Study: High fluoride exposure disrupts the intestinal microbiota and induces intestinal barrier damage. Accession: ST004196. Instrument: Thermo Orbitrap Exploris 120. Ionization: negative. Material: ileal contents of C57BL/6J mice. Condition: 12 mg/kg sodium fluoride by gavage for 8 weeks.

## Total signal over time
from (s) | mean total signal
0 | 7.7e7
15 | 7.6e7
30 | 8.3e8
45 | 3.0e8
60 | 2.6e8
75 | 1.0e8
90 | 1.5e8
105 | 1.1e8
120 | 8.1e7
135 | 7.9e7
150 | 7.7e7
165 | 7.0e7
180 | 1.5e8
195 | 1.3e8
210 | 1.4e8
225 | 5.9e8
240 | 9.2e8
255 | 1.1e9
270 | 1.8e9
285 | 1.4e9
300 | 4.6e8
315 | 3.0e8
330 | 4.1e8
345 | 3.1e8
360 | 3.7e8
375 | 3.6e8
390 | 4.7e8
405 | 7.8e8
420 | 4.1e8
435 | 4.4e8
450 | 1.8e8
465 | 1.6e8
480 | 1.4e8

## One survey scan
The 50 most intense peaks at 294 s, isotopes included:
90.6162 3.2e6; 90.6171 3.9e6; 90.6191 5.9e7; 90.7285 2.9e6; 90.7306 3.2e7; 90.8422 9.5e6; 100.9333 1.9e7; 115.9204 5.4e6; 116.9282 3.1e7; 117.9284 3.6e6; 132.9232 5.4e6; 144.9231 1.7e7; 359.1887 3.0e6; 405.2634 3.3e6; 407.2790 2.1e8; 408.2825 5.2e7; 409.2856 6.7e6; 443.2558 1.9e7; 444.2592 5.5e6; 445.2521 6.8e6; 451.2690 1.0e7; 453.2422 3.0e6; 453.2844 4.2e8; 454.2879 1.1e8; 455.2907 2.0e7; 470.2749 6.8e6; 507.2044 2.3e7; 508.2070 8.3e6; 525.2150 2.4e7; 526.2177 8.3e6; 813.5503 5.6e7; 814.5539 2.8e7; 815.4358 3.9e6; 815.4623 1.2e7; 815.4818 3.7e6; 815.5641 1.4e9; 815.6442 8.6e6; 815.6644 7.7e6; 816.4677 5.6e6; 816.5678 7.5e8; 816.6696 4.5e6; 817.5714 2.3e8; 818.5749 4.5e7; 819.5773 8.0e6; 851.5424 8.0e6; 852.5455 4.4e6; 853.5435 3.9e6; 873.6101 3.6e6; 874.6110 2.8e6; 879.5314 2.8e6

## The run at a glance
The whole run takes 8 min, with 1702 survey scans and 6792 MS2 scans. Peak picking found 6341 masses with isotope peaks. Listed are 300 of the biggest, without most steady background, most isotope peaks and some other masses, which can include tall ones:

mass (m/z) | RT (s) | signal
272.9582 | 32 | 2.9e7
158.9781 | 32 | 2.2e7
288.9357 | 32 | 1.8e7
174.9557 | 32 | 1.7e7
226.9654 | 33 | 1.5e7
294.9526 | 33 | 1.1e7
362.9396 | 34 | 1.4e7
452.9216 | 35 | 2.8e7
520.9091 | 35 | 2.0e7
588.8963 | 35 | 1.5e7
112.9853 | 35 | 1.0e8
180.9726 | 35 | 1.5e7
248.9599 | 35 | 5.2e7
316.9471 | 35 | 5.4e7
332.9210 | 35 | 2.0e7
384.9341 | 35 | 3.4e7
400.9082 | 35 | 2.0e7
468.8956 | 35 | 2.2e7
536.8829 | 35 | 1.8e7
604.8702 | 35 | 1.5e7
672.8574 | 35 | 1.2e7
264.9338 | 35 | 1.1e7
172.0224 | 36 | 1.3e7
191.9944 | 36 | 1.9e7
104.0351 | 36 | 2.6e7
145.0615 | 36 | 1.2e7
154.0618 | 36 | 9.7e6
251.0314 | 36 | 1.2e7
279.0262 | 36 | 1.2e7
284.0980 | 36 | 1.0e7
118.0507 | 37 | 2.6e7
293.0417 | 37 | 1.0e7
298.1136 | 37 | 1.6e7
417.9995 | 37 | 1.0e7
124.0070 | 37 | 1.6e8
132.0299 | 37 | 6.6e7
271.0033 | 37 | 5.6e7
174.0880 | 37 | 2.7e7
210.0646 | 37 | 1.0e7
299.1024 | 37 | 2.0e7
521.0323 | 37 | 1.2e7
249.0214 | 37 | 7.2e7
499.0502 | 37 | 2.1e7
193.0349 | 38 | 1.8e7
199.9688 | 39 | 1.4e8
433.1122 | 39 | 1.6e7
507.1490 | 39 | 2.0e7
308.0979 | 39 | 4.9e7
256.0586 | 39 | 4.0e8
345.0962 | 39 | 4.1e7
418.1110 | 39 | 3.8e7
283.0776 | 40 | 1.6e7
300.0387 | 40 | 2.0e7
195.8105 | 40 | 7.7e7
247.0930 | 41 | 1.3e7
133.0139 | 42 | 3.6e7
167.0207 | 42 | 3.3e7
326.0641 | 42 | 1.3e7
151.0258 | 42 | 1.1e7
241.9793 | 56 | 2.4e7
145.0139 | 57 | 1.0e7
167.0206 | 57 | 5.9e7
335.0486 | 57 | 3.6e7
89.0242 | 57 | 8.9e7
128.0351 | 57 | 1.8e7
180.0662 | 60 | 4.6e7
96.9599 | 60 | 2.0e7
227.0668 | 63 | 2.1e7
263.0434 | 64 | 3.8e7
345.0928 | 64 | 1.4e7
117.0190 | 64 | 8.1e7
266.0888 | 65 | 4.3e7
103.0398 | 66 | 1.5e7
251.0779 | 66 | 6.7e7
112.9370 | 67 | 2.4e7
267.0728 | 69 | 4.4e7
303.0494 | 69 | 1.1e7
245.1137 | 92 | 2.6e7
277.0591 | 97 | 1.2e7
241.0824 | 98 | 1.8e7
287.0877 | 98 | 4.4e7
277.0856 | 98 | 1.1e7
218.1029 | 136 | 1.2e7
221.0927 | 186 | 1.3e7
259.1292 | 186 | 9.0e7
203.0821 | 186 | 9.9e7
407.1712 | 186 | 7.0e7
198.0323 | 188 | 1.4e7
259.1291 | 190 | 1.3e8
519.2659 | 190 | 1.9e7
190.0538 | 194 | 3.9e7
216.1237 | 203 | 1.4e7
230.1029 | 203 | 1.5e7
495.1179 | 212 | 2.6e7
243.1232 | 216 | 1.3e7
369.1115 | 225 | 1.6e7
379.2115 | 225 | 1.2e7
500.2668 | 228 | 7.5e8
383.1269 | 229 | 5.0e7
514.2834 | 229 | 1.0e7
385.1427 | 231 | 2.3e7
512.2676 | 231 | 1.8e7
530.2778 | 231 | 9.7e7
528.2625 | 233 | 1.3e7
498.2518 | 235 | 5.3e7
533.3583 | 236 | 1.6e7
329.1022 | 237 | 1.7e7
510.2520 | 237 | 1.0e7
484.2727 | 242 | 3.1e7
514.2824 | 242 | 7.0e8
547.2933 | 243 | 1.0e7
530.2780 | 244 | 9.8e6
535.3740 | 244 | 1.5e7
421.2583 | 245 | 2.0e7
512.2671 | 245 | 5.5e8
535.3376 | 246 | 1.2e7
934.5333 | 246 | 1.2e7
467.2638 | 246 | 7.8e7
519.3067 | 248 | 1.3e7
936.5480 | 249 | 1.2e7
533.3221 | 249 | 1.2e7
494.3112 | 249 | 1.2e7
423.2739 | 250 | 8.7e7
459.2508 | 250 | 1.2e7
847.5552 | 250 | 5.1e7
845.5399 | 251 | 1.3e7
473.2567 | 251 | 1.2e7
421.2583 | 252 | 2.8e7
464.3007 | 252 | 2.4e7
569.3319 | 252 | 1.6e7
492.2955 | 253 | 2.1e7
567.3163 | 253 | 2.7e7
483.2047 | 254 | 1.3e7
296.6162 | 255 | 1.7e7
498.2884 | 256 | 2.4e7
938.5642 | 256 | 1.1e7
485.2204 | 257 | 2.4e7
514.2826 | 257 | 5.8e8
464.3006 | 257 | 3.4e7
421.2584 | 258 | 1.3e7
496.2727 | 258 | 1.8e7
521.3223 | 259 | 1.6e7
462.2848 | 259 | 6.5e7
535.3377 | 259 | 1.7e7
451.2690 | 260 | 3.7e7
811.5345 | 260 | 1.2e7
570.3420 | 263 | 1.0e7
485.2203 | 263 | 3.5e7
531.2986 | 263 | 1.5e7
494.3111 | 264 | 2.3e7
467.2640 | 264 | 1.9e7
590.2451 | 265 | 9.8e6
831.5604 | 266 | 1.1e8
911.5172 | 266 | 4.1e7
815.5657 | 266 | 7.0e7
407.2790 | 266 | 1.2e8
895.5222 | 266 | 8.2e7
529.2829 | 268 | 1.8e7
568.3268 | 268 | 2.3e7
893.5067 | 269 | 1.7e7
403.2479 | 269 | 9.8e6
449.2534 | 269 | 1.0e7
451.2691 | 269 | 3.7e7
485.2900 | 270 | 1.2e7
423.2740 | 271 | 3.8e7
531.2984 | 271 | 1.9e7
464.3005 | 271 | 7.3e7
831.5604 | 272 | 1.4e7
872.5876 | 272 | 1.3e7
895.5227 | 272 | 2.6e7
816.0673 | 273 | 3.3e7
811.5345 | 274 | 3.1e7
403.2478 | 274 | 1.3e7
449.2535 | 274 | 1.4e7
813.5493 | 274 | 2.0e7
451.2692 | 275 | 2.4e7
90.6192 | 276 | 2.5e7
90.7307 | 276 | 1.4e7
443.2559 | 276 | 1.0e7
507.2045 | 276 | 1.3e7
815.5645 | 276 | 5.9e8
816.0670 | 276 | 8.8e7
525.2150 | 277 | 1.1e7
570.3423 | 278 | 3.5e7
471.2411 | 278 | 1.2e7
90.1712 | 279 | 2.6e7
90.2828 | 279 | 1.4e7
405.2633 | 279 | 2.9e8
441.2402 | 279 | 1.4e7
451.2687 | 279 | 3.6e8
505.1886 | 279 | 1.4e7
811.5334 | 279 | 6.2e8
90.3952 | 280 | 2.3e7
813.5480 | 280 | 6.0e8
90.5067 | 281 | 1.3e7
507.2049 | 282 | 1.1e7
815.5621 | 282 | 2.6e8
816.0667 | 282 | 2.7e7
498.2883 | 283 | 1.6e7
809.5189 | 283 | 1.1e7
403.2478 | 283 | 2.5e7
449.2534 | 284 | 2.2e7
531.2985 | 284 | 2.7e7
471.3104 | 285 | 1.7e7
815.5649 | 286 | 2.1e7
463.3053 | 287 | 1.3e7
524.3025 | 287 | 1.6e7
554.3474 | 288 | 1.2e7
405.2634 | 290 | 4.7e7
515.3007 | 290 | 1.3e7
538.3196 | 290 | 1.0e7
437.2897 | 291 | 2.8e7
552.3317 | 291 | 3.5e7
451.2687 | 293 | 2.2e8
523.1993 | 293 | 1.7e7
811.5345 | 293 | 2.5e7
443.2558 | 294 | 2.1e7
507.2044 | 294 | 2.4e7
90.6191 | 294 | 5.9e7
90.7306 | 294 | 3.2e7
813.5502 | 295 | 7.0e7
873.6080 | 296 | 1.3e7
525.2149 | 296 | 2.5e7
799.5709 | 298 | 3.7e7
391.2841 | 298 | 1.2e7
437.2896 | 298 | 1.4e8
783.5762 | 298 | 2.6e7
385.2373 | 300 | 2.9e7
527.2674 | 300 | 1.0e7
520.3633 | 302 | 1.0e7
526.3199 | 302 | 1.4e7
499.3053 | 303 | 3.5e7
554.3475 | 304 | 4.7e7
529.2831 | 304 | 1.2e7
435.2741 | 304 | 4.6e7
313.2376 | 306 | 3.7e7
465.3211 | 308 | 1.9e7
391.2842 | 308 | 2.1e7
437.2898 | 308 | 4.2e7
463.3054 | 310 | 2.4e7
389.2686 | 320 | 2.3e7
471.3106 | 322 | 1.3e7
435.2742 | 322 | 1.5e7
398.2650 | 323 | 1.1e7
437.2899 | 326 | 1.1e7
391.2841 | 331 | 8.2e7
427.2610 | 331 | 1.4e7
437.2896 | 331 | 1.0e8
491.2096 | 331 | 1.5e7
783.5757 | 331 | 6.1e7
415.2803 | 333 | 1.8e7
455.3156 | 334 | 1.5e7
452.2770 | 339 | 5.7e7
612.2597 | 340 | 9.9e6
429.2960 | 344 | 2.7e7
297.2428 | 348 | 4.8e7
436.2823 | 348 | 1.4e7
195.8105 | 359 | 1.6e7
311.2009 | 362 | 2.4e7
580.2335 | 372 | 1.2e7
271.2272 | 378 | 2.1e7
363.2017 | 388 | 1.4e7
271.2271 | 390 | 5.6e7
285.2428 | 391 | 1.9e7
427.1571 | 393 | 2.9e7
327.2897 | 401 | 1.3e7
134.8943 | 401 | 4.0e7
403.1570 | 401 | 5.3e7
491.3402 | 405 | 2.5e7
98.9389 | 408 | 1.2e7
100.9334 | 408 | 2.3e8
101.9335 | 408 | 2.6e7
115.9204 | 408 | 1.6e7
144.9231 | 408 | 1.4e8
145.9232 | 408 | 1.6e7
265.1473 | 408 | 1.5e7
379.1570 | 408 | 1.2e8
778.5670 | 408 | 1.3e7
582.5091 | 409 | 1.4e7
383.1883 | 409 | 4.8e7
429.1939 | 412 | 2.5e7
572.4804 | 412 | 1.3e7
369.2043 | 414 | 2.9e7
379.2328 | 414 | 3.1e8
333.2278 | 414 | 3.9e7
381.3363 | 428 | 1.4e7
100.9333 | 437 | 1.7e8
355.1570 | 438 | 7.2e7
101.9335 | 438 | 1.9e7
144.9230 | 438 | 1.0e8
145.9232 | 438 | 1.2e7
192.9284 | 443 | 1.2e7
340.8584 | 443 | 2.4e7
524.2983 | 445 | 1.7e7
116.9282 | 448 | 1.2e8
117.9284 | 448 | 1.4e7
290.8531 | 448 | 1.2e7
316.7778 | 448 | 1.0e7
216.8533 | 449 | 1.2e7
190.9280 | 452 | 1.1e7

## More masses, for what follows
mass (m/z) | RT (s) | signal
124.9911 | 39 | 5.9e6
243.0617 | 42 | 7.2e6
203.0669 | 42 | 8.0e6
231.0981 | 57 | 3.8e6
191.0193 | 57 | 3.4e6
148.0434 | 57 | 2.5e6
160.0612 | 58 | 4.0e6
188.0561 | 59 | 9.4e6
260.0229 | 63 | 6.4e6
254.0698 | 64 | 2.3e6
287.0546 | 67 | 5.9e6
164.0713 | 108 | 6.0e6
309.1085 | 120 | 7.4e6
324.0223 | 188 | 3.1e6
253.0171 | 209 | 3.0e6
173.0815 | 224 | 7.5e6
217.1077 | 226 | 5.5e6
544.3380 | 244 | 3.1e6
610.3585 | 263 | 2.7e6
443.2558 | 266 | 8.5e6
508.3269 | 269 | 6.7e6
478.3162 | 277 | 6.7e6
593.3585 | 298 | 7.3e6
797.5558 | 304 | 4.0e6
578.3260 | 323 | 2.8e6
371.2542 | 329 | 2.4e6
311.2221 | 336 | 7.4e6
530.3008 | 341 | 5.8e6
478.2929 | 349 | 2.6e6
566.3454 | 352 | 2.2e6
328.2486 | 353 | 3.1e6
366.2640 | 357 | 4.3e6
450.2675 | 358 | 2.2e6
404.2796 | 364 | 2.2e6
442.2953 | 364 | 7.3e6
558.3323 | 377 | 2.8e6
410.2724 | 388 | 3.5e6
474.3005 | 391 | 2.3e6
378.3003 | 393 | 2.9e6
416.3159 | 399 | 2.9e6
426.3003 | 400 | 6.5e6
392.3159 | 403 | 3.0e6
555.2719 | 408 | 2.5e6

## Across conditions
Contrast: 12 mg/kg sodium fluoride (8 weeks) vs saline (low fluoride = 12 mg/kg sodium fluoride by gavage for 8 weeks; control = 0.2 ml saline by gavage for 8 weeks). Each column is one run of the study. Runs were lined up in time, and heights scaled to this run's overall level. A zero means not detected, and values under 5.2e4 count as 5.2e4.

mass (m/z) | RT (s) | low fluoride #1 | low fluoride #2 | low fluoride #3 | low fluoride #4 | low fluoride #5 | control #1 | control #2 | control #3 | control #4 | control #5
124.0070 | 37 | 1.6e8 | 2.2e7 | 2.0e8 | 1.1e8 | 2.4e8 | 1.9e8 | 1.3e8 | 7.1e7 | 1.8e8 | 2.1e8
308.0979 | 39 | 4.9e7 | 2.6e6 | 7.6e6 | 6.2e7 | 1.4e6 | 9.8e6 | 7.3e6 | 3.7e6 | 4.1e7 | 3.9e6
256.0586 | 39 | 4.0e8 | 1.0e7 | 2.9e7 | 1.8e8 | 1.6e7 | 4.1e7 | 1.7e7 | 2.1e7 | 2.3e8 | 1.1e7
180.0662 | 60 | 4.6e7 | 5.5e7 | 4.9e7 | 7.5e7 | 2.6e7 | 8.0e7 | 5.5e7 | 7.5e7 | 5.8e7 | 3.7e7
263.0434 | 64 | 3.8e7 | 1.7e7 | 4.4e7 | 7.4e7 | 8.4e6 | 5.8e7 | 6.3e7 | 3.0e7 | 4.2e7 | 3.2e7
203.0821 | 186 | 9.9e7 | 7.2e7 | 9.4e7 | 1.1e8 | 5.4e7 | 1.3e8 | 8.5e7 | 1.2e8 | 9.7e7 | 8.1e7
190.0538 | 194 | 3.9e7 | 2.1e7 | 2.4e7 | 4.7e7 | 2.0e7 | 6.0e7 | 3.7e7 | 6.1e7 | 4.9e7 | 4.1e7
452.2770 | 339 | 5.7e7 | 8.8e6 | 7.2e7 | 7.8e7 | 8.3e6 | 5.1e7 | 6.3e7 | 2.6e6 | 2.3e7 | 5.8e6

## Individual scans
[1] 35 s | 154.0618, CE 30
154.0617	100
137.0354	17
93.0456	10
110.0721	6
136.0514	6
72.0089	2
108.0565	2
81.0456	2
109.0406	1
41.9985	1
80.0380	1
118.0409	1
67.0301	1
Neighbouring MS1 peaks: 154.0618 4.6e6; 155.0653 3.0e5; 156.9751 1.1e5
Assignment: C6H9N3O2, seen as [M-H]-. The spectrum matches histidine, NC(Cc1cnc[nH]1)C(=O)O (MSI level 2).

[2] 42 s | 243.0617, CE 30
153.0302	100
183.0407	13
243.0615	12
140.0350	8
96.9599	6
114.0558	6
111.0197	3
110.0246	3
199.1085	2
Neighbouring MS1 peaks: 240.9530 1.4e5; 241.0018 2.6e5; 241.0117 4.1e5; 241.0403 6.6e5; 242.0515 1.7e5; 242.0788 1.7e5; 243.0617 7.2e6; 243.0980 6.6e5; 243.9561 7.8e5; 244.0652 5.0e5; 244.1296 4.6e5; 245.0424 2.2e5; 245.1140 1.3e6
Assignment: Assigned ions: 183.0407 C7H7N2O4-, 153.0302 C6H5N2O3-. [M-H]- of Pseudouridine (C9H12N2O6); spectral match. OCC1OC(c2cnc(O)nc2O)C(O)C1O. (Nucleoside and nucleotide analogues)

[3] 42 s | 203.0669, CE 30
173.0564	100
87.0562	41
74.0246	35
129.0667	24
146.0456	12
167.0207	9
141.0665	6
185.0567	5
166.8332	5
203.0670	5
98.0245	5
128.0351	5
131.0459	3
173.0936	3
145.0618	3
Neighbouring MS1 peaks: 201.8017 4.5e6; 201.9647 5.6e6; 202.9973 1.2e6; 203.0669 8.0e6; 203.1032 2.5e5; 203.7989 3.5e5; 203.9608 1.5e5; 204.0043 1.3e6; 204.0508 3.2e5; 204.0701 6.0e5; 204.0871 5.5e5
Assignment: Losses from the precursor: CH2O to 173.0564, C2H2O3 to 129.0667, C5H7NO3 to 74.0246. [M-H]- of C7H12N2O5; a weak lead is 2-[[(2S)-2-acetamido-3-hydroxypropanoyl]amino]acetic acid, CC(=O)NC(CO)C(=O)NCC(=O)O or something close to it. (p = 0.53)

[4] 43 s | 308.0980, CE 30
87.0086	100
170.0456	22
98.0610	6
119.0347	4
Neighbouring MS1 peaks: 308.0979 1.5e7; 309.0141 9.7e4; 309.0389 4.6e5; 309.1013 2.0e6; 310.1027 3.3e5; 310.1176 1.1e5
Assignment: C11H19NO9, seen as [M-H]-. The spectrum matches N-acetylneuraminate, OC1(C(=O)O)CC(O)C(N=C(C)O)C(C(O)C(O)CO)O1 (MSI level 2). Could also be Aceneuramic acid (CC(=O)NC(C(O)CC(=O)C(=O)O)C(O)C(O)C(O)CO).

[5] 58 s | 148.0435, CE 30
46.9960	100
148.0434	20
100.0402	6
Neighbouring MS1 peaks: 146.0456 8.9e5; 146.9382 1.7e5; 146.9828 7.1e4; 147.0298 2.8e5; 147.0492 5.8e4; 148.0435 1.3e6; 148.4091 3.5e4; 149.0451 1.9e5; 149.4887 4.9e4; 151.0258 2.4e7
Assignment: Assigned ions: 100.0402 C4H6NO2-, 46.9960 CH3S-. C5H11NO2S, seen as [M-H]-; assigned to Methionine, CSCCC(N)C(=O)O. (p = 0.90). Class: Carboxylic acids and derivatives.
Ranked candidates for C5H11NO2S [M-H]-: Methionine, CSCCC(N)C(=O)O, p=0.90; not listed, p=0.10

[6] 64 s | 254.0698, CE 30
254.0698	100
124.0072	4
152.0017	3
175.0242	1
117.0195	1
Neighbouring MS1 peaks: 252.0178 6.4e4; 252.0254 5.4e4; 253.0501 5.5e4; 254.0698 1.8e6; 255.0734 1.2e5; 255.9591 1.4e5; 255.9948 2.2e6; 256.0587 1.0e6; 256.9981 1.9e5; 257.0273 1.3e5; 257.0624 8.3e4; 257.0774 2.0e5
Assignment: [M-H]- of C8H17NO6S, probably CC(C)(CO)C(O)C(=O)NCCS(=O)(=O)O. (p = 0.76). Class: Fatty Acyls.
Ranked candidates for C8H17NO6S [M-H]-: CC(C)(CO)C(O)C(=O)NCCS(=O)(=O)O, p=0.76; not listed, p=0.24

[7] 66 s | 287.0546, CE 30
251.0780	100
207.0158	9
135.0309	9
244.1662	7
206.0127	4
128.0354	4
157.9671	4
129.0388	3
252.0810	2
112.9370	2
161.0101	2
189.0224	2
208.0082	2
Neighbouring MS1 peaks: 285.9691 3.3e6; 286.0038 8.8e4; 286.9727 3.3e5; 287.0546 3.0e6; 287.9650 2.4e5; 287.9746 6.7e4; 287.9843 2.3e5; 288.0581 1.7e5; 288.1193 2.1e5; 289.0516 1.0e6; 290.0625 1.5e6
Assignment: Losses from the precursor: HCl to 251.0780. [M+Cl]- of C10H12N4O4, probably Deoxyinosine, O=c1[nH]cnc2c1ncn2C1CC(O)C(CO)O1. (p = 0.86). Class: Purine nucleosides.
Ranked candidates for C10H12N4O4 [M+Cl]-: Deoxyinosine, O=c1[nH]cnc2c1ncn2C1CC(O)C(CO)O1, p=0.86; 1-[4-hydroxy-5-(hydroxymethyl)oxolan-2-yl]-7H-purin-6-one, O=c1c2[nH]cnc2ncn1C1CC(O)C(CO)O1, p=0.04; not listed, p=0.10

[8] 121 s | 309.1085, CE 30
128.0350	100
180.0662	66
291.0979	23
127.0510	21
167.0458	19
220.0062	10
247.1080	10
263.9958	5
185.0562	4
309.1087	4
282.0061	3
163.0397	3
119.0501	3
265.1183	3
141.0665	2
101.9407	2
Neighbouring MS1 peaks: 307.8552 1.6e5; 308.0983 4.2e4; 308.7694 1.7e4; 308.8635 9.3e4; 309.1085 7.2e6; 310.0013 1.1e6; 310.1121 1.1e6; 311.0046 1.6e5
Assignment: Fragment formulas: 291.0979 C14H15N2O5-, 180.0662 C9H10NO3-, 128.0350 C5H6NO3-, 127.0510 C5H7N2O2-. Glutamyltyrosine, C14H18N2O6, [M-H]-, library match (level 2). SMILES NC(CCC(O)=NC(Cc1ccc(O)cc1)C(=O)O)C(=O)O

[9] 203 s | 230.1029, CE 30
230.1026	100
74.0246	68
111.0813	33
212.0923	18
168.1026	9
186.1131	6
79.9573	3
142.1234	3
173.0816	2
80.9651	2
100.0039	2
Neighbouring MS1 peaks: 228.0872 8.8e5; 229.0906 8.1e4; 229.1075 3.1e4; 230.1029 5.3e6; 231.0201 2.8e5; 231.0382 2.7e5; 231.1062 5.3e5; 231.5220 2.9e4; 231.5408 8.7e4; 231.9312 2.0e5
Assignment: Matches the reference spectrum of Suberyl glycine. Formula C10H17NO5, ion [M-H]-, structure O=C(O)CCCCCCC(=O)NCC(=O)O. Regioisomers cannot be ruled out by MS2.

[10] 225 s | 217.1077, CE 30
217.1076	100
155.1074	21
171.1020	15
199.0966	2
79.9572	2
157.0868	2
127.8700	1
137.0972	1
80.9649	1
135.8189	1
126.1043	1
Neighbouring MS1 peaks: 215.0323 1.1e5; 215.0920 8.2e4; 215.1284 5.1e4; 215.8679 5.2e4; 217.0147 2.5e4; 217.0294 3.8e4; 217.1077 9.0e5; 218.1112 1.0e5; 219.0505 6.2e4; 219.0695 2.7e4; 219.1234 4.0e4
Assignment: Tentative: 4-hydroxydecanedioic acid (C10H18O5, [M-H]-), O=C(O)CCCCCC(O)CCC(=O)O, or a close isomer. Lipid shorthand: FA 10:1;O3.

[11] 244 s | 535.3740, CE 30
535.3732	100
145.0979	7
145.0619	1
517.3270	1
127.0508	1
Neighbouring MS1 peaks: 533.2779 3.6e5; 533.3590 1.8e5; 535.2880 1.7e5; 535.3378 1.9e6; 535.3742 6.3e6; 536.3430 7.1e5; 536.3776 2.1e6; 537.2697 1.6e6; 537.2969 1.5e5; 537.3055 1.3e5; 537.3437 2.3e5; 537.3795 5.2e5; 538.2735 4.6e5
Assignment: Fragments: 145.0979 C6H13N2O2-, 145.0619 C5H9N2O3-. [M-H]- of C30H52N2O6; probably Lys-CA, CC(CCC(=O)NC(CCCCN)C(=O)O)C1CCC2C3C(O)CC4CC(O)CCC4(C)C3CC(O)C12C or a near isomer. (p = 0.79). Class: Steroids and steroid derivatives.
Ranked candidates for C30H52N2O6 [M-H]-: Lys-CA, CC(CCC(=O)NC(CCCCN)C(=O)O)C1CCC2C3C(O)CC4CC(O)CCC4(C)C3CC(O)C12C, p=0.12; CC(CCC(=O)NC(CCCCN)C(=O)O)C1C(O)CC2C3C(O)CC4CC(O)CCC4(C)C3CCC21C (in silico), p=0.07; not listed, p=0.81

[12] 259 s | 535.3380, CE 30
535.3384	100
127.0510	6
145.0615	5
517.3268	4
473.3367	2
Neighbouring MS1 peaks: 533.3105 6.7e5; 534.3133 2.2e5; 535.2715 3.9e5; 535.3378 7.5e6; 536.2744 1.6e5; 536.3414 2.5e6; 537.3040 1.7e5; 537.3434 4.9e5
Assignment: Assigned product ions: 145.0615 C5H9N2O3-, 127.0510 C5H7N2O2-. [M-H]- of C29H48N2O7: Gln-CA, CC(CCC(=O)NC(CCC(N)=O)C(=O)O)C1CCC2C3C(O)CC4CC(O)CCC4(C)C3CC(O)C12C, or an isomer much like it. (p = 1.00) Class: Steroids and steroid derivatives.

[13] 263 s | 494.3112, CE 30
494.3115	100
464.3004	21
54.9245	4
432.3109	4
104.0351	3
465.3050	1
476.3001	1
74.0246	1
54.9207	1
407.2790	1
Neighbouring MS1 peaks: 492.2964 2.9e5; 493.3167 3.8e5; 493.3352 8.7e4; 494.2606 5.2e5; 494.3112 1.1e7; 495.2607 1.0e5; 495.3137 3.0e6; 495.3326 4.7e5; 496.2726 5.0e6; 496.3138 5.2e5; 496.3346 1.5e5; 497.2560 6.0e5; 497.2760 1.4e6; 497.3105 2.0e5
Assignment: Losses: H2O (water) to 476.3001, CH2O (formaldehyde) to 464.3004, C3H5NO2 (a serine residue) to 407.2790. Marker ions: 74.0246 glycinate. [M-H]- of C27H45NO7. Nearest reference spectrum Ser-CA, CC(CCC(=O)NC(CO)C(=O)O)C1CCC2C3C(O)CC4CC(O)CCC4(C)C3CC(O)C12C; the fit is partial, so an isomer is as likely. (Lipids and lipid-like molecules > Steroids and steroid derivatives)

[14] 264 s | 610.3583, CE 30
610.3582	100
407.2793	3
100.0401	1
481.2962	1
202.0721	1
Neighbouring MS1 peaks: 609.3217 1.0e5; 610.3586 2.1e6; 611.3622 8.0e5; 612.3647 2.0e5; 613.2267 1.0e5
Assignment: Losses from the precursor: C8H13NO5 to 407.2793. Fragments: 481.2962 C30H41O5-, 407.2793 C24H39O5-, 202.0721 C8H12NO5-, 100.0401 C4H6NO2-. [M-H]- of C32H53NO10; a weak lead is CC(=O)NC1C(OC2CCC3(C)C(C2)CC(O)C2C3CC(O)C3(C)C(C(C)CCC(=O)O)CCC23)OC(CO)C(O)C1O or something close to it. (p = 0.51). Class: Steroids and steroid derivatives.
Ranked candidates for C32H53NO10 [M-H]-: CC(=O)NC1C(OC2CCC3(C)C(C2)CC(O)C2C3CC(O)C3(C)C(C(C)CCC(=O)O)CCC23)OC(CO)C(O)C1O, p=0.37; CC(=O)NC1C(OC2CCC3(C)C(C2)C(O)C(O)C2C4CCC(C(C)CCC(=O)O)C4(C)CCC23)OC(CO)C(O)C1O, p=0.12; not listed, p=0.51

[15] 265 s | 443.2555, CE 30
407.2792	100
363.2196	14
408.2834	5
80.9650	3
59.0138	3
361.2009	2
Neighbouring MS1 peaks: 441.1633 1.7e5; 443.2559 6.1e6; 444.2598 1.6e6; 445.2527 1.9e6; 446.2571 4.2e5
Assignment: Losses from the precursor: HCl to 407.2792. Tentatively cholic acid, CC(CCC(=O)O)C1CCC2C3C(O)CC4CC(O)CCC4(C)C3CC(O)C12C (C24H40O5, [M+Cl]-). (p = 0.62). Class: Steroids and steroid derivatives.
Ranked candidates for C24H40O5 [M+Cl]-: cholic acid, CC(CCC(=O)O)C1CCC2C3C(O)CC4CC(O)CCC4(C)C3CC(O)C12C, p=0.62; 3alpha,11beta,12beta-Trihydroxy-5beta-cholan-24-oic Acid, CC(CCC(=O)O)C1CCC2C3CCC4CC(O)CCC4(C)C3C(O)C(O)C12C, p=0.07; Muricholic acid, CC(CCC(=O)O)C1CCC2C3C(O)C(O)C4CC(O)CCC4(C)C3CCC12C, p=0.07; 1,3,12-Trihydroxycholan-24-oic acid, CC(CCC(=O)O)C1CCC2C3CCC4CC(O)CC(O)C4(C)C3CC(O)C12C, p=0.05; CC(CCC(=O)O)C1CCC2C3C(O)CC4CC(O)CCC4(C)C3C(O)CC12C, p=0.04; not listed, p=0.15

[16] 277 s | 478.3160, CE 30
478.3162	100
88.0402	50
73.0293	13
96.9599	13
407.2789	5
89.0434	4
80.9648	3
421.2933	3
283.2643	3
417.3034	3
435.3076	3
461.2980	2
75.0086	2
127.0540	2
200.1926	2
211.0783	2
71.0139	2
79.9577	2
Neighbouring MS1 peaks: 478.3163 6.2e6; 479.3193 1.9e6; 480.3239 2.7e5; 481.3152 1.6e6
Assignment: Fragments: 407.2789 C24H39O5-, 88.0402 C3H6NO2-, 73.0293 C3H5O2-. [M-H]- of C27H45NO6; a weak lead is Ala-CA, CC(NC(=O)CCC(C)C1CCC2C3C(O)CC4CC(O)CCC4(C)C3CC(O)C12C)C(=O)O or something close to it. (p = 0.62) Class: Steroids and steroid derivatives.

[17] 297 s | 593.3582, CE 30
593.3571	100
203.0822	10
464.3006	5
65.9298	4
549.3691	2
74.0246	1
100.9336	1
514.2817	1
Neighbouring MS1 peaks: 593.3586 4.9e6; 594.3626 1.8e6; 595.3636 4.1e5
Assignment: Losses from the precursor: CO2 to 549.3691. [M-H]- of C35H50N2O6; probably Trp-CA, CC(CCC(=O)NC(Cc1c[nH]c2ccccc12)C(=O)O)C1CCC2C3C(O)CC4CC(O)CCC4(C)C3CC(O)C12C or a near isomer. (p = 0.90).
Ranked candidates for C35H50N2O6 [M-H]-: Trp-CA, CC(CCC(=O)NC(Cc1c[nH]c2ccccc12)C(=O)O)C1CCC2C3C(O)CC4CC(O)CCC4(C)C3CC(O)C12C, p=0.20; CC(CCC(=O)n1cc(CC(N)C(=O)O)c2ccccc21)C1CCC2C3C(O)CC4CC(O)CCC4(C)C3CC(O)C12C, p=0.04; CC(CCC(=O)NC(Cc1c[nH]c2ccccc12)C(=O)O)C1C(O)CC2C3C(O)CC4CC(O)CCC4(C)C3CCC21C (in silico), p=0.03; not listed, p=0.73

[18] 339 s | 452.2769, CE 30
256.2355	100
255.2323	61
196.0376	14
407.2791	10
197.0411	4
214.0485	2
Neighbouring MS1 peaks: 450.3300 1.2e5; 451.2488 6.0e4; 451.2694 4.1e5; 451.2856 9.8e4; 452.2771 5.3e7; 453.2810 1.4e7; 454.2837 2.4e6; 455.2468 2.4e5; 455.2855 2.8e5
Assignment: LPE 16:0, C21H44NO7P, [M-H]-; lysophosphatidylethanolamine by its class-specific fragments.

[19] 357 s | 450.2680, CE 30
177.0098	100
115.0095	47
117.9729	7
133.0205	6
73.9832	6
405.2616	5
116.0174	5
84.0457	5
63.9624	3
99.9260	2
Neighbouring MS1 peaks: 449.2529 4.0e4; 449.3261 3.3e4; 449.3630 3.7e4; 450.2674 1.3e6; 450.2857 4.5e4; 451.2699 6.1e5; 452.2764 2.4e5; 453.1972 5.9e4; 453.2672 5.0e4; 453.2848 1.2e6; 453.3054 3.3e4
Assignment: Assigned ions: 116.0174 C4H6NOS-, 84.0457 C4H6NO-. [M-H]- of C25H41NO4S, probably CC(=O)NC(CS(=O)CC=C(C)CCC=C(C)CCC=C(C)CCC=C(C)C)C(=O)O. (p = 0.72).
Ranked candidates for C25H41NO4S [M-H]-: CC(=O)NC(CS(=O)CC=C(C)CCC=C(C)CCC=C(C)CCC=C(C)C)C(=O)O, p=0.72; not listed, p=0.28

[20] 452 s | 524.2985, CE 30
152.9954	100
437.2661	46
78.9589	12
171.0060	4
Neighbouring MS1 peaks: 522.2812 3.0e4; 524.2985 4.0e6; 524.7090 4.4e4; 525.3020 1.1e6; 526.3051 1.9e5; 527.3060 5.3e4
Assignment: Lipid LPS 18:0 (C24H48NO9P, [M-H]-), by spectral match. (lysophosphatidylserine)

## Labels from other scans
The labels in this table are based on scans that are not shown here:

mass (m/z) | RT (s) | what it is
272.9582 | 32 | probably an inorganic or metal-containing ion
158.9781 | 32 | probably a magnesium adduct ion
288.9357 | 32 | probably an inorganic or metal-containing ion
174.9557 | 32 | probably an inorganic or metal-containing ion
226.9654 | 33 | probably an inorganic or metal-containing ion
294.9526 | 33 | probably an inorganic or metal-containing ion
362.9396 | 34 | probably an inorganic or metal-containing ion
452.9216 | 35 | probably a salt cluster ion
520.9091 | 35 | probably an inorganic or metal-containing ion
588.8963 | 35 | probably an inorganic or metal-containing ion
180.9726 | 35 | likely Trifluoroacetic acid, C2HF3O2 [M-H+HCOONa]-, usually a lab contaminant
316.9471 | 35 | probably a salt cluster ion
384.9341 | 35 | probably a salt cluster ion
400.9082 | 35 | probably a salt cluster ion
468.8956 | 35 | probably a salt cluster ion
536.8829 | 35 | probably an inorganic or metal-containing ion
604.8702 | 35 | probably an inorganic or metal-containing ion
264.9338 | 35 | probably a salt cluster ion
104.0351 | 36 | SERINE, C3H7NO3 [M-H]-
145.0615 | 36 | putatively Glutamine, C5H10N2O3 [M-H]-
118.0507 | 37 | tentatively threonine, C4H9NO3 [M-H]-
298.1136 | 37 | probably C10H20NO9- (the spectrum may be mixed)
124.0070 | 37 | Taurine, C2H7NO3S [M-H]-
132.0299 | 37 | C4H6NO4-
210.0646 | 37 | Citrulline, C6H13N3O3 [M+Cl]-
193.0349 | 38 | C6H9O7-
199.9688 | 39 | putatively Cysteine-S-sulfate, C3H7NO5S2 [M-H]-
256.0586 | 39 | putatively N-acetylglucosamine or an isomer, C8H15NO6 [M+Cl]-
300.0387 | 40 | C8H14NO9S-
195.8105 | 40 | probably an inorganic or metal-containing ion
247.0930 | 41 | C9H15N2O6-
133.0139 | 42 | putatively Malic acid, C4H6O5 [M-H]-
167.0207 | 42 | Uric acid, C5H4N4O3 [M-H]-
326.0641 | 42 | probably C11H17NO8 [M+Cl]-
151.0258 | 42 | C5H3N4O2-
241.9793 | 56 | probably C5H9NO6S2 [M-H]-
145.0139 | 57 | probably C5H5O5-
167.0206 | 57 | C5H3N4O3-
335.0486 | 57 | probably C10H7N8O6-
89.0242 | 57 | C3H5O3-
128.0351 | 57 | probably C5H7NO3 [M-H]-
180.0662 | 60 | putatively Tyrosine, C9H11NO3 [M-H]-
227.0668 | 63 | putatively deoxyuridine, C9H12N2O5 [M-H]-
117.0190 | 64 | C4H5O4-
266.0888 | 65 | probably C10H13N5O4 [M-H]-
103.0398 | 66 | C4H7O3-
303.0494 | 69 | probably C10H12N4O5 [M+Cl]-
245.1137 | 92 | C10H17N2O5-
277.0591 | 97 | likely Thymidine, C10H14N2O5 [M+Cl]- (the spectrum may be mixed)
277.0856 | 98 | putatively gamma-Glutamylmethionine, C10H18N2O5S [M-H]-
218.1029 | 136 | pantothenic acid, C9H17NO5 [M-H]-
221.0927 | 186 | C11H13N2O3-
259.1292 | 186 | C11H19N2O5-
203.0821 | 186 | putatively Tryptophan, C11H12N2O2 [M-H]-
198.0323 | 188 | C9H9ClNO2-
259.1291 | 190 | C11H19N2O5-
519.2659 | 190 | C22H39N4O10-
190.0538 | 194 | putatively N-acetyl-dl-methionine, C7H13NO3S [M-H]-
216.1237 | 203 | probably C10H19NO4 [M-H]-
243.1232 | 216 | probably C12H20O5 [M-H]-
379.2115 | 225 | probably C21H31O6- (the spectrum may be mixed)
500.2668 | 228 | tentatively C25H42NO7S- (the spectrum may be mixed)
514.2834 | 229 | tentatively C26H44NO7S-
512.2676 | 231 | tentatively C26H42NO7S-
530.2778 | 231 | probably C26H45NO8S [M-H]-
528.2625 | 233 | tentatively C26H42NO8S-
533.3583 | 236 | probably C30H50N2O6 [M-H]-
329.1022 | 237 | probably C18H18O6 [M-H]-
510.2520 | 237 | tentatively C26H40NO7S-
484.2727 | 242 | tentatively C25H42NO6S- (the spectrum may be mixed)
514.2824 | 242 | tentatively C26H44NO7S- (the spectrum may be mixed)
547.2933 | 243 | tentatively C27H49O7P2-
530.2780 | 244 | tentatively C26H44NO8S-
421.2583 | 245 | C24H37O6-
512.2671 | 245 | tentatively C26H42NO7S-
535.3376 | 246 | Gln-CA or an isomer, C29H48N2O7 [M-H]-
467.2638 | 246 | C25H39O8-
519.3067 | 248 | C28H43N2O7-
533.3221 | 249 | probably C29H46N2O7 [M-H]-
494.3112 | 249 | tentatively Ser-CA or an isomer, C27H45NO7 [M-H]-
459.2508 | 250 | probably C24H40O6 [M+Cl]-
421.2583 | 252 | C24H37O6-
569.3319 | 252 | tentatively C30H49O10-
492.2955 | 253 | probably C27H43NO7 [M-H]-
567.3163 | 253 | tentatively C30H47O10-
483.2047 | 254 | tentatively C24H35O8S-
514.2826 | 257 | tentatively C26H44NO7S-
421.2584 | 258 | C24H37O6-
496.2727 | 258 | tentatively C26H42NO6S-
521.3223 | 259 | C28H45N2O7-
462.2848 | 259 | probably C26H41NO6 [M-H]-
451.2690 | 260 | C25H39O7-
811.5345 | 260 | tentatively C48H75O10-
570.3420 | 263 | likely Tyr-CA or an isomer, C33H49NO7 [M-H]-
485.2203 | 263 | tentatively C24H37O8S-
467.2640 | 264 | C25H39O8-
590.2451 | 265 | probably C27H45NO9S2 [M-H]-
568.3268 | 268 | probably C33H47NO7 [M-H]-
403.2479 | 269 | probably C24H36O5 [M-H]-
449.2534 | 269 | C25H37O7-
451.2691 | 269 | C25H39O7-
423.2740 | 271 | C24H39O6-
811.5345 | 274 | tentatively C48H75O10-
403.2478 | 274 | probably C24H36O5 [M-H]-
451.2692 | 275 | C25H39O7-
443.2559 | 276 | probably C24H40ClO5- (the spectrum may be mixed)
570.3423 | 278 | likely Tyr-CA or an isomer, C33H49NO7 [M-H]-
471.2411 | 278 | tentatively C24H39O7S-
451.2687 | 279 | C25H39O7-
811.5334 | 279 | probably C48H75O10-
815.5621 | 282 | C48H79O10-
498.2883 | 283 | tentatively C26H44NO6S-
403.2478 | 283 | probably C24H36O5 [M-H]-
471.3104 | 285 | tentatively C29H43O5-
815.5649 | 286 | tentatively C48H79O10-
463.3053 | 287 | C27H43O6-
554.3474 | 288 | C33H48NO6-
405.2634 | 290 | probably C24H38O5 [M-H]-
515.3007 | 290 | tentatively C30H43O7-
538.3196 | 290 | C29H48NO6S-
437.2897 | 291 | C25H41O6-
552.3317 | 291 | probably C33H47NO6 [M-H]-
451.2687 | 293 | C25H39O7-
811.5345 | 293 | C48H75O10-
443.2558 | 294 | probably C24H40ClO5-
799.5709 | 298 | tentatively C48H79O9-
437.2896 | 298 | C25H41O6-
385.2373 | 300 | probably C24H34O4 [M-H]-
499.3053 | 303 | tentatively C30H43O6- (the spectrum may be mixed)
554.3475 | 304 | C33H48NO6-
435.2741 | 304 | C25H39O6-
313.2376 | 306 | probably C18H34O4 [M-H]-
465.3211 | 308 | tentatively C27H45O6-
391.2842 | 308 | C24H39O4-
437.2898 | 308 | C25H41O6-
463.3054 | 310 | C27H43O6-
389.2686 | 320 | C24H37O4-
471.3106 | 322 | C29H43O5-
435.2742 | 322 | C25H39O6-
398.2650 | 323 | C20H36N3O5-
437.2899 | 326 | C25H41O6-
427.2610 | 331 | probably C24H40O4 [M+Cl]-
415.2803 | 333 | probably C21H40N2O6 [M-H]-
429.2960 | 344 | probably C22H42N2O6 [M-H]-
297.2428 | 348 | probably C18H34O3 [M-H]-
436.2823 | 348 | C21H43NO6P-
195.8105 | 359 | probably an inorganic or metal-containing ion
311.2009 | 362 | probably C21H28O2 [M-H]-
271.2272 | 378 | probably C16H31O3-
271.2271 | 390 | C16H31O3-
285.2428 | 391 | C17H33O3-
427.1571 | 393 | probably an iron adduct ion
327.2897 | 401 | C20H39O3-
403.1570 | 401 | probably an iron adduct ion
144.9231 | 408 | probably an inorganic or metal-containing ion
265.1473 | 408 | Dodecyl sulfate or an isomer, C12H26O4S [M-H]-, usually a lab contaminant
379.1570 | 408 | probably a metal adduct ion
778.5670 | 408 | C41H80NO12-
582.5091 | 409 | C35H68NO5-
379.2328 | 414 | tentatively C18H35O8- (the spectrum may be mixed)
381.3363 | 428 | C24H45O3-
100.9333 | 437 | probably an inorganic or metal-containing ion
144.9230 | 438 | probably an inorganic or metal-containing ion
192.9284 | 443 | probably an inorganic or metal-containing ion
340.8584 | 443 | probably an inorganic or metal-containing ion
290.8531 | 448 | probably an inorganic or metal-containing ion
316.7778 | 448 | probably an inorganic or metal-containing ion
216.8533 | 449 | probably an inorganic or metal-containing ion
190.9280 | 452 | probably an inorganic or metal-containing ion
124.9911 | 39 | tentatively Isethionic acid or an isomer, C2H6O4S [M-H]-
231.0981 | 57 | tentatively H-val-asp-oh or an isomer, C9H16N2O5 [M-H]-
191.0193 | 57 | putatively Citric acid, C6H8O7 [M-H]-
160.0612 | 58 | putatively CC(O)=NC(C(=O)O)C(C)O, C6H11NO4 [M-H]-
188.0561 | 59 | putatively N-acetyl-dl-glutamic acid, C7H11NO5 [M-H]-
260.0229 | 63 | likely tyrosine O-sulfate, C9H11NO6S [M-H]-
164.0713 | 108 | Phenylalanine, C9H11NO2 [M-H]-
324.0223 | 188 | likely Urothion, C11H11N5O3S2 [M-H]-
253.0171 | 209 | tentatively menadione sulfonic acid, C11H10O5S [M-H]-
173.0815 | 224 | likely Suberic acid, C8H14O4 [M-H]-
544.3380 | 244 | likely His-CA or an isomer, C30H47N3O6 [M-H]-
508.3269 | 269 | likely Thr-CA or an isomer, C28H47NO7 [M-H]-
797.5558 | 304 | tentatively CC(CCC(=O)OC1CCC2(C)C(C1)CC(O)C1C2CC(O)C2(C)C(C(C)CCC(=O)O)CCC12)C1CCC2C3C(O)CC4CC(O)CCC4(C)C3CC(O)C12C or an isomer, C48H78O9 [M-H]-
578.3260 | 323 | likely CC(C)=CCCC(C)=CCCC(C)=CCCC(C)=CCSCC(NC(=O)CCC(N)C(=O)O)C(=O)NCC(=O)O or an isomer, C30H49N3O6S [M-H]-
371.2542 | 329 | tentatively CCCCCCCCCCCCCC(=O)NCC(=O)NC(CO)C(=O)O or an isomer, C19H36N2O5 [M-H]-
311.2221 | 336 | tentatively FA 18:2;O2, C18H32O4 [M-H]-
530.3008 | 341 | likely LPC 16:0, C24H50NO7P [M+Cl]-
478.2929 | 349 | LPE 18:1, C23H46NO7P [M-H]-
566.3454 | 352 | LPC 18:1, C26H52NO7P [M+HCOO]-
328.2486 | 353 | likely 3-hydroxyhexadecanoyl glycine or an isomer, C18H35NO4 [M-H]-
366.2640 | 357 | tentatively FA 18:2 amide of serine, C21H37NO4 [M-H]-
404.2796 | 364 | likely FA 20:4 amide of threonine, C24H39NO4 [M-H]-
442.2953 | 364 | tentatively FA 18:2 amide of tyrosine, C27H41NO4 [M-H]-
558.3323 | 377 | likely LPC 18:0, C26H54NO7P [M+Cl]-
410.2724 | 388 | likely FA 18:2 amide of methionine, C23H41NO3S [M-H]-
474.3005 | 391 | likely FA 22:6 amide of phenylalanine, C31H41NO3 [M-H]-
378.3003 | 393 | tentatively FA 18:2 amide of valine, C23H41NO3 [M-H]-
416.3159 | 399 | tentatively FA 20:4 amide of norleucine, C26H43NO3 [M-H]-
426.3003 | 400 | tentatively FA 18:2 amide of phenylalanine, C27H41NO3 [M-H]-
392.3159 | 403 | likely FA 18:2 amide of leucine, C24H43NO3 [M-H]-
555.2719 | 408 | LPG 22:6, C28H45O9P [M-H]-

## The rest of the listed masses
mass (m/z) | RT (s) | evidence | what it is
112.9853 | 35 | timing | probably [M-H]- of the molecule that gives 180.9726 (likely Trifluoroacetic acid), usually a lab contaminant
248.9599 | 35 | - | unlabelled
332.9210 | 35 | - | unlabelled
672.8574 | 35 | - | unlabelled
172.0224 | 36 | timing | probably [M-H+HCOONa]- of the molecule that gives 104.0351 (SERINE)
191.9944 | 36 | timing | probably [M-H+HCOONa]- of the molecule that gives 124.0070 (Taurine)
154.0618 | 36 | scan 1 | putatively histidine, C6H9N3O2 [M-H]-
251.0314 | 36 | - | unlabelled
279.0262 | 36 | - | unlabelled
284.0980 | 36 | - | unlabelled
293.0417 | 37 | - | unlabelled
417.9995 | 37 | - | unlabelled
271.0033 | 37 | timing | probably [2M+Na-2H]- of the molecule that gives 124.0070 (Taurine)
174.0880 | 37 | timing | probably [M-H]- of the molecule that gives 210.0646 (Citrulline)
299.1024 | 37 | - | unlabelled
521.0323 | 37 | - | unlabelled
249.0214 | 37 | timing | probably [2M-H]- of the molecule that gives 124.0070 (Taurine)
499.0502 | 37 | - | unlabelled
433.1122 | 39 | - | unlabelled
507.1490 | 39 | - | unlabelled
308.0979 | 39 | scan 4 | putatively N-acetylneuraminate or an isomer, C11H19NO9 [M-H]-
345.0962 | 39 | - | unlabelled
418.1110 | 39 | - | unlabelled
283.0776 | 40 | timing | probably [M+NO3]- of the molecule that gives 256.0586 (putatively N-acetylglucosamine or an isomer)
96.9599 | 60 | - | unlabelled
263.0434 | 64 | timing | probably [M+Cl]- of the molecule that gives 227.0668 (putatively deoxyuridine)
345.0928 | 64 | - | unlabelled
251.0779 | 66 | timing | probably [M-H]- of the molecule that gives 287.0546 (likely Deoxyinosine)
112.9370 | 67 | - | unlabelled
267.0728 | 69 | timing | probably [M-H]- of the molecule that gives 303.0494 (C10H12N4O5)
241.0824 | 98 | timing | probably [M-H]- of the molecule that gives 277.0591 (likely Thymidine)
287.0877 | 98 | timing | probably [M+HCOO]- of the molecule that gives 277.0591 (likely Thymidine)
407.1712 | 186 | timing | probably [2M-H]- of the molecule that gives 203.0821 (putatively Tryptophan)
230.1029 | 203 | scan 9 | putatively Suberyl glycine, C10H17NO5 [M-H]-
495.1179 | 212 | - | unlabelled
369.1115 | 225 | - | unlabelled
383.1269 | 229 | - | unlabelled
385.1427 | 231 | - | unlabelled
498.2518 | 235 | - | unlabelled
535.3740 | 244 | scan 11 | likely Lys-CA or an isomer, C30H52N2O6 [M-H]-
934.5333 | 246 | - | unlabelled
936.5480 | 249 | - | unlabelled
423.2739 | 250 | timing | probably [M-H]- of the molecule that gives 459.2508 (C24H40O6)
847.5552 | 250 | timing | probably [2M-H]- of the molecule that gives 459.2508 (C24H40O6)
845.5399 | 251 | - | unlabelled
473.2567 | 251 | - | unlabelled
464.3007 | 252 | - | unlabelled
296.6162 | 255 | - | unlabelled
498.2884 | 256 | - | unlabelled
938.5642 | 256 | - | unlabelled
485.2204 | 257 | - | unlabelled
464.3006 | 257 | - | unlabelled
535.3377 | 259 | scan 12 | Gln-CA or an isomer, C29H48N2O7 [M-H]-
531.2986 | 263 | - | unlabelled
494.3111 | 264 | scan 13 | tentatively Ser-CA or an isomer, C27H45NO7 [M-H]-
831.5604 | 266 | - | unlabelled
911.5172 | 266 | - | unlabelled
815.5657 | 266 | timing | probably [2M-H]- of the molecule that gives 443.2558 (tentatively cholic acid)
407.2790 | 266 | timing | probably [M-H]- of the molecule that gives 443.2558 (tentatively cholic acid)
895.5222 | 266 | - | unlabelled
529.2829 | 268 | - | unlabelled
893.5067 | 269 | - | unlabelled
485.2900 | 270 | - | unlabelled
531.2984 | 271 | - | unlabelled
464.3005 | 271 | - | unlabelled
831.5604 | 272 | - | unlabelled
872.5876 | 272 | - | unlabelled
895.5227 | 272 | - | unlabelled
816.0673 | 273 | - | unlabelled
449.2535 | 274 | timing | probably [M+HCOO]- of the molecule that gives 403.2478 (C24H36O5)
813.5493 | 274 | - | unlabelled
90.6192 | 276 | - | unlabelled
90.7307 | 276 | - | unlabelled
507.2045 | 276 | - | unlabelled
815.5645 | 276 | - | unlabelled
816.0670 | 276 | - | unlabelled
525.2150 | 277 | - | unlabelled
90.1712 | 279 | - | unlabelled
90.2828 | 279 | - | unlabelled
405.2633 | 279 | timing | probably [M-H]- of the molecule that gives 451.2687 (C24H38O5)
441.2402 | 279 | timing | probably [M+Cl]- of the molecule that gives 451.2687 (C24H38O5)
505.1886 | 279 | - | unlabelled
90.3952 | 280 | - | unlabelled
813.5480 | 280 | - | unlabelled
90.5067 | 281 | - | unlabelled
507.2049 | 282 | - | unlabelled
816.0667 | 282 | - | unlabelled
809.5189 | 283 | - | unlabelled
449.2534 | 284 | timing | probably [M+HCOO]- of the molecule that gives 403.2478 (C24H36O5)
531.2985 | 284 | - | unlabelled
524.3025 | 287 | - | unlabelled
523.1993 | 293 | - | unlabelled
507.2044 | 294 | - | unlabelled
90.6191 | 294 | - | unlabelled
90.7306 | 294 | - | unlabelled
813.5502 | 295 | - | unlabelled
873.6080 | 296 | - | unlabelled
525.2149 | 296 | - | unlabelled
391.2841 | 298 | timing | probably [M-H]- of the molecule that gives 437.2896 (C24H40O4)
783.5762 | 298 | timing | probably [2M-H]- of the molecule that gives 437.2896 (C24H40O4)
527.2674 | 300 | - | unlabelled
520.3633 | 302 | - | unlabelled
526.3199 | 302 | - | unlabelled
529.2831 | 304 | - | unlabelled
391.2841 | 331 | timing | probably [M-H]- of the molecule that gives 427.2610 (C24H40O4)
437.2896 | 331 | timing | probably [M+HCOO]- of the molecule that gives 427.2610 (C24H40O4)
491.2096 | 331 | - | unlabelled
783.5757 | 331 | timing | probably [2M-H]- of the molecule that gives 427.2610 (C24H40O4)
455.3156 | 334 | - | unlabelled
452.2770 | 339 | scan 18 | LPE 16:0, C21H44NO7P [M-H]-
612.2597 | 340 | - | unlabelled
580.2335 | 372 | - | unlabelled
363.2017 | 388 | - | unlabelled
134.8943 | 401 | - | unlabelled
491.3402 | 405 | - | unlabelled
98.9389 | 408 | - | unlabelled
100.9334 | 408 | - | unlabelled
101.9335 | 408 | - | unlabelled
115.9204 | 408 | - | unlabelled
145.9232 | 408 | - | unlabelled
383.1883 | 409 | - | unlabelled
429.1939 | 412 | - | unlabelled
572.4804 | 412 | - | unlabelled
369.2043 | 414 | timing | probably [M+Cl]- of the molecule that gives 379.2328 (tentatively C17H34O6)
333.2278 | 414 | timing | probably [M-H]- of the molecule that gives 379.2328 (tentatively C17H34O6)
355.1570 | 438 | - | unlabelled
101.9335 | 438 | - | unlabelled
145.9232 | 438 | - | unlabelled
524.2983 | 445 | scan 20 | putatively LPS 18:0, C24H48NO9P [M-H]-
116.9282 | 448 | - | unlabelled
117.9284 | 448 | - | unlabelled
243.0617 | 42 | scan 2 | putatively Pseudouridine, C9H12N2O6 [M-H]-
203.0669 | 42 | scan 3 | tentatively 2-[[(2S)-2-acetamido-3-hydroxypropanoyl]amino]acetic acid or an isomer, C7H12N2O5 [M-H]-
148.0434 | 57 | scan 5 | Methionine, C5H11NO2S [M-H]-
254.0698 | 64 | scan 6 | likely CC(C)(CO)C(O)C(=O)NCCS(=O)(=O)O, C8H17NO6S [M-H]-
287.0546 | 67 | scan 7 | likely Deoxyinosine, C10H12N4O4 [M+Cl]-
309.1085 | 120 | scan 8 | putatively Glutamyltyrosine, C14H18N2O6 [M-H]-
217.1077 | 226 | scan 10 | tentatively 4-hydroxydecanedioic acid or an isomer, C10H18O5 [M-H]-
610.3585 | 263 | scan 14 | tentatively CC(=O)NC1C(OC2CCC3(C)C(C2)CC(O)C2C3CC(O)C3(C)C(C(C)CCC(=O)O)CCC23)OC(CO)C(O)C1O or an isomer, C32H53NO10 [M-H]-
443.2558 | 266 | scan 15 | tentatively cholic acid, C24H40O5 [M+Cl]-
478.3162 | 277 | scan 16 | tentatively Ala-CA or an isomer, C27H45NO6 [M-H]-
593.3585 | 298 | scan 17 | likely Trp-CA or an isomer, C35H50N2O6 [M-H]-
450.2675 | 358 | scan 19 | likely CC(=O)NC(CS(=O)CC=C(C)CCC=C(C)CCC=C(C)CCC=C(C)C)C(=O)O, C25H41NO4S [M-H]-

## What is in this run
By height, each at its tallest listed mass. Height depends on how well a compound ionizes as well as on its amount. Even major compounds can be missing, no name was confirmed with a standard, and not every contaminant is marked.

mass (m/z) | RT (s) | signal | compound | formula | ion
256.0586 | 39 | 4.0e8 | putatively N-acetylglucosamine or an isomer | C8H15NO6 | [M+Cl]-
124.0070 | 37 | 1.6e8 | Taurine | C2H7NO3S | [M-H]-
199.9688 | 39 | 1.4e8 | putatively Cysteine-S-sulfate | C3H7NO5S2 | [M-H]-
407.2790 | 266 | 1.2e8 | tentatively cholic acid | C24H40O5 | probably [M-H]-
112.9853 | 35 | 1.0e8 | likely Trifluoroacetic acid, usually a lab contaminant | C2HF3O2 | probably [M-H]-
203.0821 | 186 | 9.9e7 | putatively Tryptophan | C11H12N2O2 | [M-H]-
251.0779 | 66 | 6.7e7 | likely Deoxyinosine | C10H12N4O4 | probably [M-H]-
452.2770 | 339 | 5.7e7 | LPE 16:0 | C21H44NO7P | [M-H]-
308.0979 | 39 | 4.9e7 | putatively N-acetylneuraminate or an isomer | C11H19NO9 | [M-H]-
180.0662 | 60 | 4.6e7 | putatively Tyrosine | C9H11NO3 | [M-H]-
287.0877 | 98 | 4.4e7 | likely Thymidine (the spectrum may be mixed) | C10H14N2O5 | probably [M+HCOO]-
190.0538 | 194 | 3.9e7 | putatively N-acetyl-dl-methionine | C7H13NO3S | [M-H]-
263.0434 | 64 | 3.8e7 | putatively deoxyuridine | C9H12N2O5 | probably [M+Cl]-
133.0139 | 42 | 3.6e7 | putatively Malic acid | C4H6O5 | [M-H]-
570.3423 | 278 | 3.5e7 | likely Tyr-CA or an isomer | C33H49NO7 | [M-H]-
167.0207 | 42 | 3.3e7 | Uric acid | C5H4N4O3 | [M-H]-
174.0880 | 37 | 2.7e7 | Citrulline | C6H13N3O3 | probably [M-H]-
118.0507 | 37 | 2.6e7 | tentatively threonine | C4H9NO3 | [M-H]-
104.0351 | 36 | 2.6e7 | SERINE | C3H7NO3 | [M-H]-
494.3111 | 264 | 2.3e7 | tentatively Ser-CA or an isomer | C27H45NO7 | [M-H]-
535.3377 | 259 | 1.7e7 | Gln-CA or an isomer | C29H48N2O7 | [M-H]-
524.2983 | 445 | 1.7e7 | putatively LPS 18:0 | C24H48NO9P | [M-H]-
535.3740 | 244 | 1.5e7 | likely Lys-CA or an isomer | C30H52N2O6 | [M-H]-
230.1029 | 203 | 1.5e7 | putatively Suberyl glycine | C10H17NO5 | [M-H]-
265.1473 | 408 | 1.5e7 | Dodecyl sulfate or an isomer, usually a lab contaminant | C12H26O4S | [M-H]-
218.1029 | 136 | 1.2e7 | pantothenic acid | C9H17NO5 | [M-H]-
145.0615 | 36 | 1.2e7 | putatively Glutamine | C5H10N2O3 | [M-H]-
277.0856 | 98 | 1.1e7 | putatively gamma-Glutamylmethionine | C10H18N2O5S | [M-H]-
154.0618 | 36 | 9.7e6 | putatively histidine | C6H9N3O2 | [M-H]-
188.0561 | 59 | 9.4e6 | putatively N-acetyl-dl-glutamic acid | C7H11NO5 | [M-H]-
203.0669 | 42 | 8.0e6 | tentatively 2-[[(2S)-2-acetamido-3-hydroxypropanoyl]amino]acetic acid or an isomer | C7H12N2O5 | [M-H]-
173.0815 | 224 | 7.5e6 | likely Suberic acid | C8H14O4 | [M-H]-
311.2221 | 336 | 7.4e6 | tentatively FA 18:2;O2 | C18H32O4 | [M-H]-
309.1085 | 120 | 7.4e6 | putatively Glutamyltyrosine | C14H18N2O6 | [M-H]-
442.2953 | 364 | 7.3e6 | tentatively FA 18:2 amide of tyrosine | C27H41NO4 | [M-H]-
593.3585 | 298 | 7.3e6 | likely Trp-CA or an isomer | C35H50N2O6 | [M-H]-
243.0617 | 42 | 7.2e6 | putatively Pseudouridine | C9H12N2O6 | [M-H]-
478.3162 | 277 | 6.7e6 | tentatively Ala-CA or an isomer | C27H45NO6 | [M-H]-
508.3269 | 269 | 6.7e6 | likely Thr-CA or an isomer | C28H47NO7 | [M-H]-
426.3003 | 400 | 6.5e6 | tentatively FA 18:2 amide of phenylalanine | C27H41NO3 | [M-H]-
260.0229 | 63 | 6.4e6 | likely tyrosine O-sulfate | C9H11NO6S | [M-H]-
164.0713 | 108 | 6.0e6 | Phenylalanine | C9H11NO2 | [M-H]-
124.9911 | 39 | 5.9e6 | tentatively Isethionic acid or an isomer | C2H6O4S | [M-H]-
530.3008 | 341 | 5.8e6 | likely LPC 16:0 | C24H50NO7P | [M+Cl]-
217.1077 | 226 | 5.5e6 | tentatively 4-hydroxydecanedioic acid or an isomer | C10H18O5 | [M-H]-
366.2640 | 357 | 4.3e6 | tentatively FA 18:2 amide of serine | C21H37NO4 | [M-H]-
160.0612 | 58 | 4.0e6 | putatively CC(O)=NC(C(=O)O)C(C)O | C6H11NO4 | [M-H]-
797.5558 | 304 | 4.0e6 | tentatively CC(CCC(=O)OC1CCC2(C)C(C1)CC(O)C1C2CC(O)C2(C)C(C(C)CCC(=O)O)CCC12)C1CCC2C3C(O)CC4CC(O)CCC4(C)C3CC(O)C12C or an isomer | C48H78O9 | [M-H]-
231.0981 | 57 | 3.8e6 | tentatively H-val-asp-oh or an isomer | C9H16N2O5 | [M-H]-
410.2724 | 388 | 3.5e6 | likely FA 18:2 amide of methionine | C23H41NO3S | [M-H]-
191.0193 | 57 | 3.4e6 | putatively Citric acid | C6H8O7 | [M-H]-
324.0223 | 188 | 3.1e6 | likely Urothion | C11H11N5O3S2 | [M-H]-
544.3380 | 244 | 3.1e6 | likely His-CA or an isomer | C30H47N3O6 | [M-H]-
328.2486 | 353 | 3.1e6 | likely 3-hydroxyhexadecanoyl glycine or an isomer | C18H35NO4 | [M-H]-
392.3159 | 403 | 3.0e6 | likely FA 18:2 amide of leucine | C24H43NO3 | [M-H]-
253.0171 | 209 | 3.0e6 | tentatively menadione sulfonic acid | C11H10O5S | [M-H]-
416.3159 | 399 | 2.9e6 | tentatively FA 20:4 amide of norleucine | C26H43NO3 | [M-H]-
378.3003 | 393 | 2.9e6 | tentatively FA 18:2 amide of valine | C23H41NO3 | [M-H]-
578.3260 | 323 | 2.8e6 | likely CC(C)=CCCC(C)=CCCC(C)=CCCC(C)=CCSCC(NC(=O)CCC(N)C(=O)O)C(=O)NCC(=O)O or an isomer | C30H49N3O6S | [M-H]-
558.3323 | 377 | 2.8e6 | likely LPC 18:0 | C26H54NO7P | [M+Cl]-
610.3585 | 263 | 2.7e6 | tentatively CC(=O)NC1C(OC2CCC3(C)C(C2)CC(O)C2C3CC(O)C3(C)C(C(C)CCC(=O)O)CCC23)OC(CO)C(O)C1O or an isomer | C32H53NO10 | [M-H]-
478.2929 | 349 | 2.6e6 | LPE 18:1 | C23H46NO7P | [M-H]-
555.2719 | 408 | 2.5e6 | LPG 22:6 | C28H45O9P | [M-H]-
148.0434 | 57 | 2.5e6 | Methionine | C5H11NO2S | [M-H]-
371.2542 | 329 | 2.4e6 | tentatively CCCCCCCCCCCCCC(=O)NCC(=O)NC(CO)C(=O)O or an isomer | C19H36N2O5 | [M-H]-
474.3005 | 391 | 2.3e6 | likely FA 22:6 amide of phenylalanine | C31H41NO3 | [M-H]-
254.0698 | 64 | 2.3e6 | likely CC(C)(CO)C(O)C(=O)NCCS(=O)(=O)O | C8H17NO6S | [M-H]-
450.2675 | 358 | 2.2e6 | likely CC(=O)NC(CS(=O)CC=C(C)CCC=C(C)CCC=C(C)CCC=C(C)C)C(=O)O | C25H41NO4S | [M-H]-
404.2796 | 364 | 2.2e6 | likely FA 20:4 amide of threonine | C24H39NO4 | [M-H]-
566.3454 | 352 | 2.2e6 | LPC 18:1 | C26H52NO7P | [M+HCOO]-

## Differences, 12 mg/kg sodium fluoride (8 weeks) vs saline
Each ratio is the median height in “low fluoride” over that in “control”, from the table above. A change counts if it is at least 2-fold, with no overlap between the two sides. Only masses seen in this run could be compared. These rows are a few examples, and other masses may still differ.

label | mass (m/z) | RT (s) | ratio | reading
LPE 16:0, C21H44NO7P [M-H]- | 452.2770 | 339 | 2.5 | no clear change
putatively N-acetylglucosamine or an isomer, C8H15NO6 [M+Cl]- | 256.0586 | 39 | 1.4 | no clear change
putatively N-acetylneuraminate or an isomer, C11H19NO9 [M-H]- | 308.0979 | 39 | 1 | no clear change
putatively Tryptophan, C11H12N2O2 [M-H]- | 203.0821 | 186 | 0.97 | no clear change
probably [M+Cl]- of the molecule that gives 227.0668 (putatively deoxyuridine) | 263.0434 | 64 | 0.9 | no clear change
Taurine, C2H7NO3S [M-H]- | 124.0070 | 37 | 0.89 | no clear change
putatively Tyrosine, C9H11NO3 [M-H]- | 180.0662 | 60 | 0.84 | no clear change
putatively N-acetyl-dl-methionine, C7H13NO3S [M-H]- | 190.0538 | 194 | 0.49 | no clear change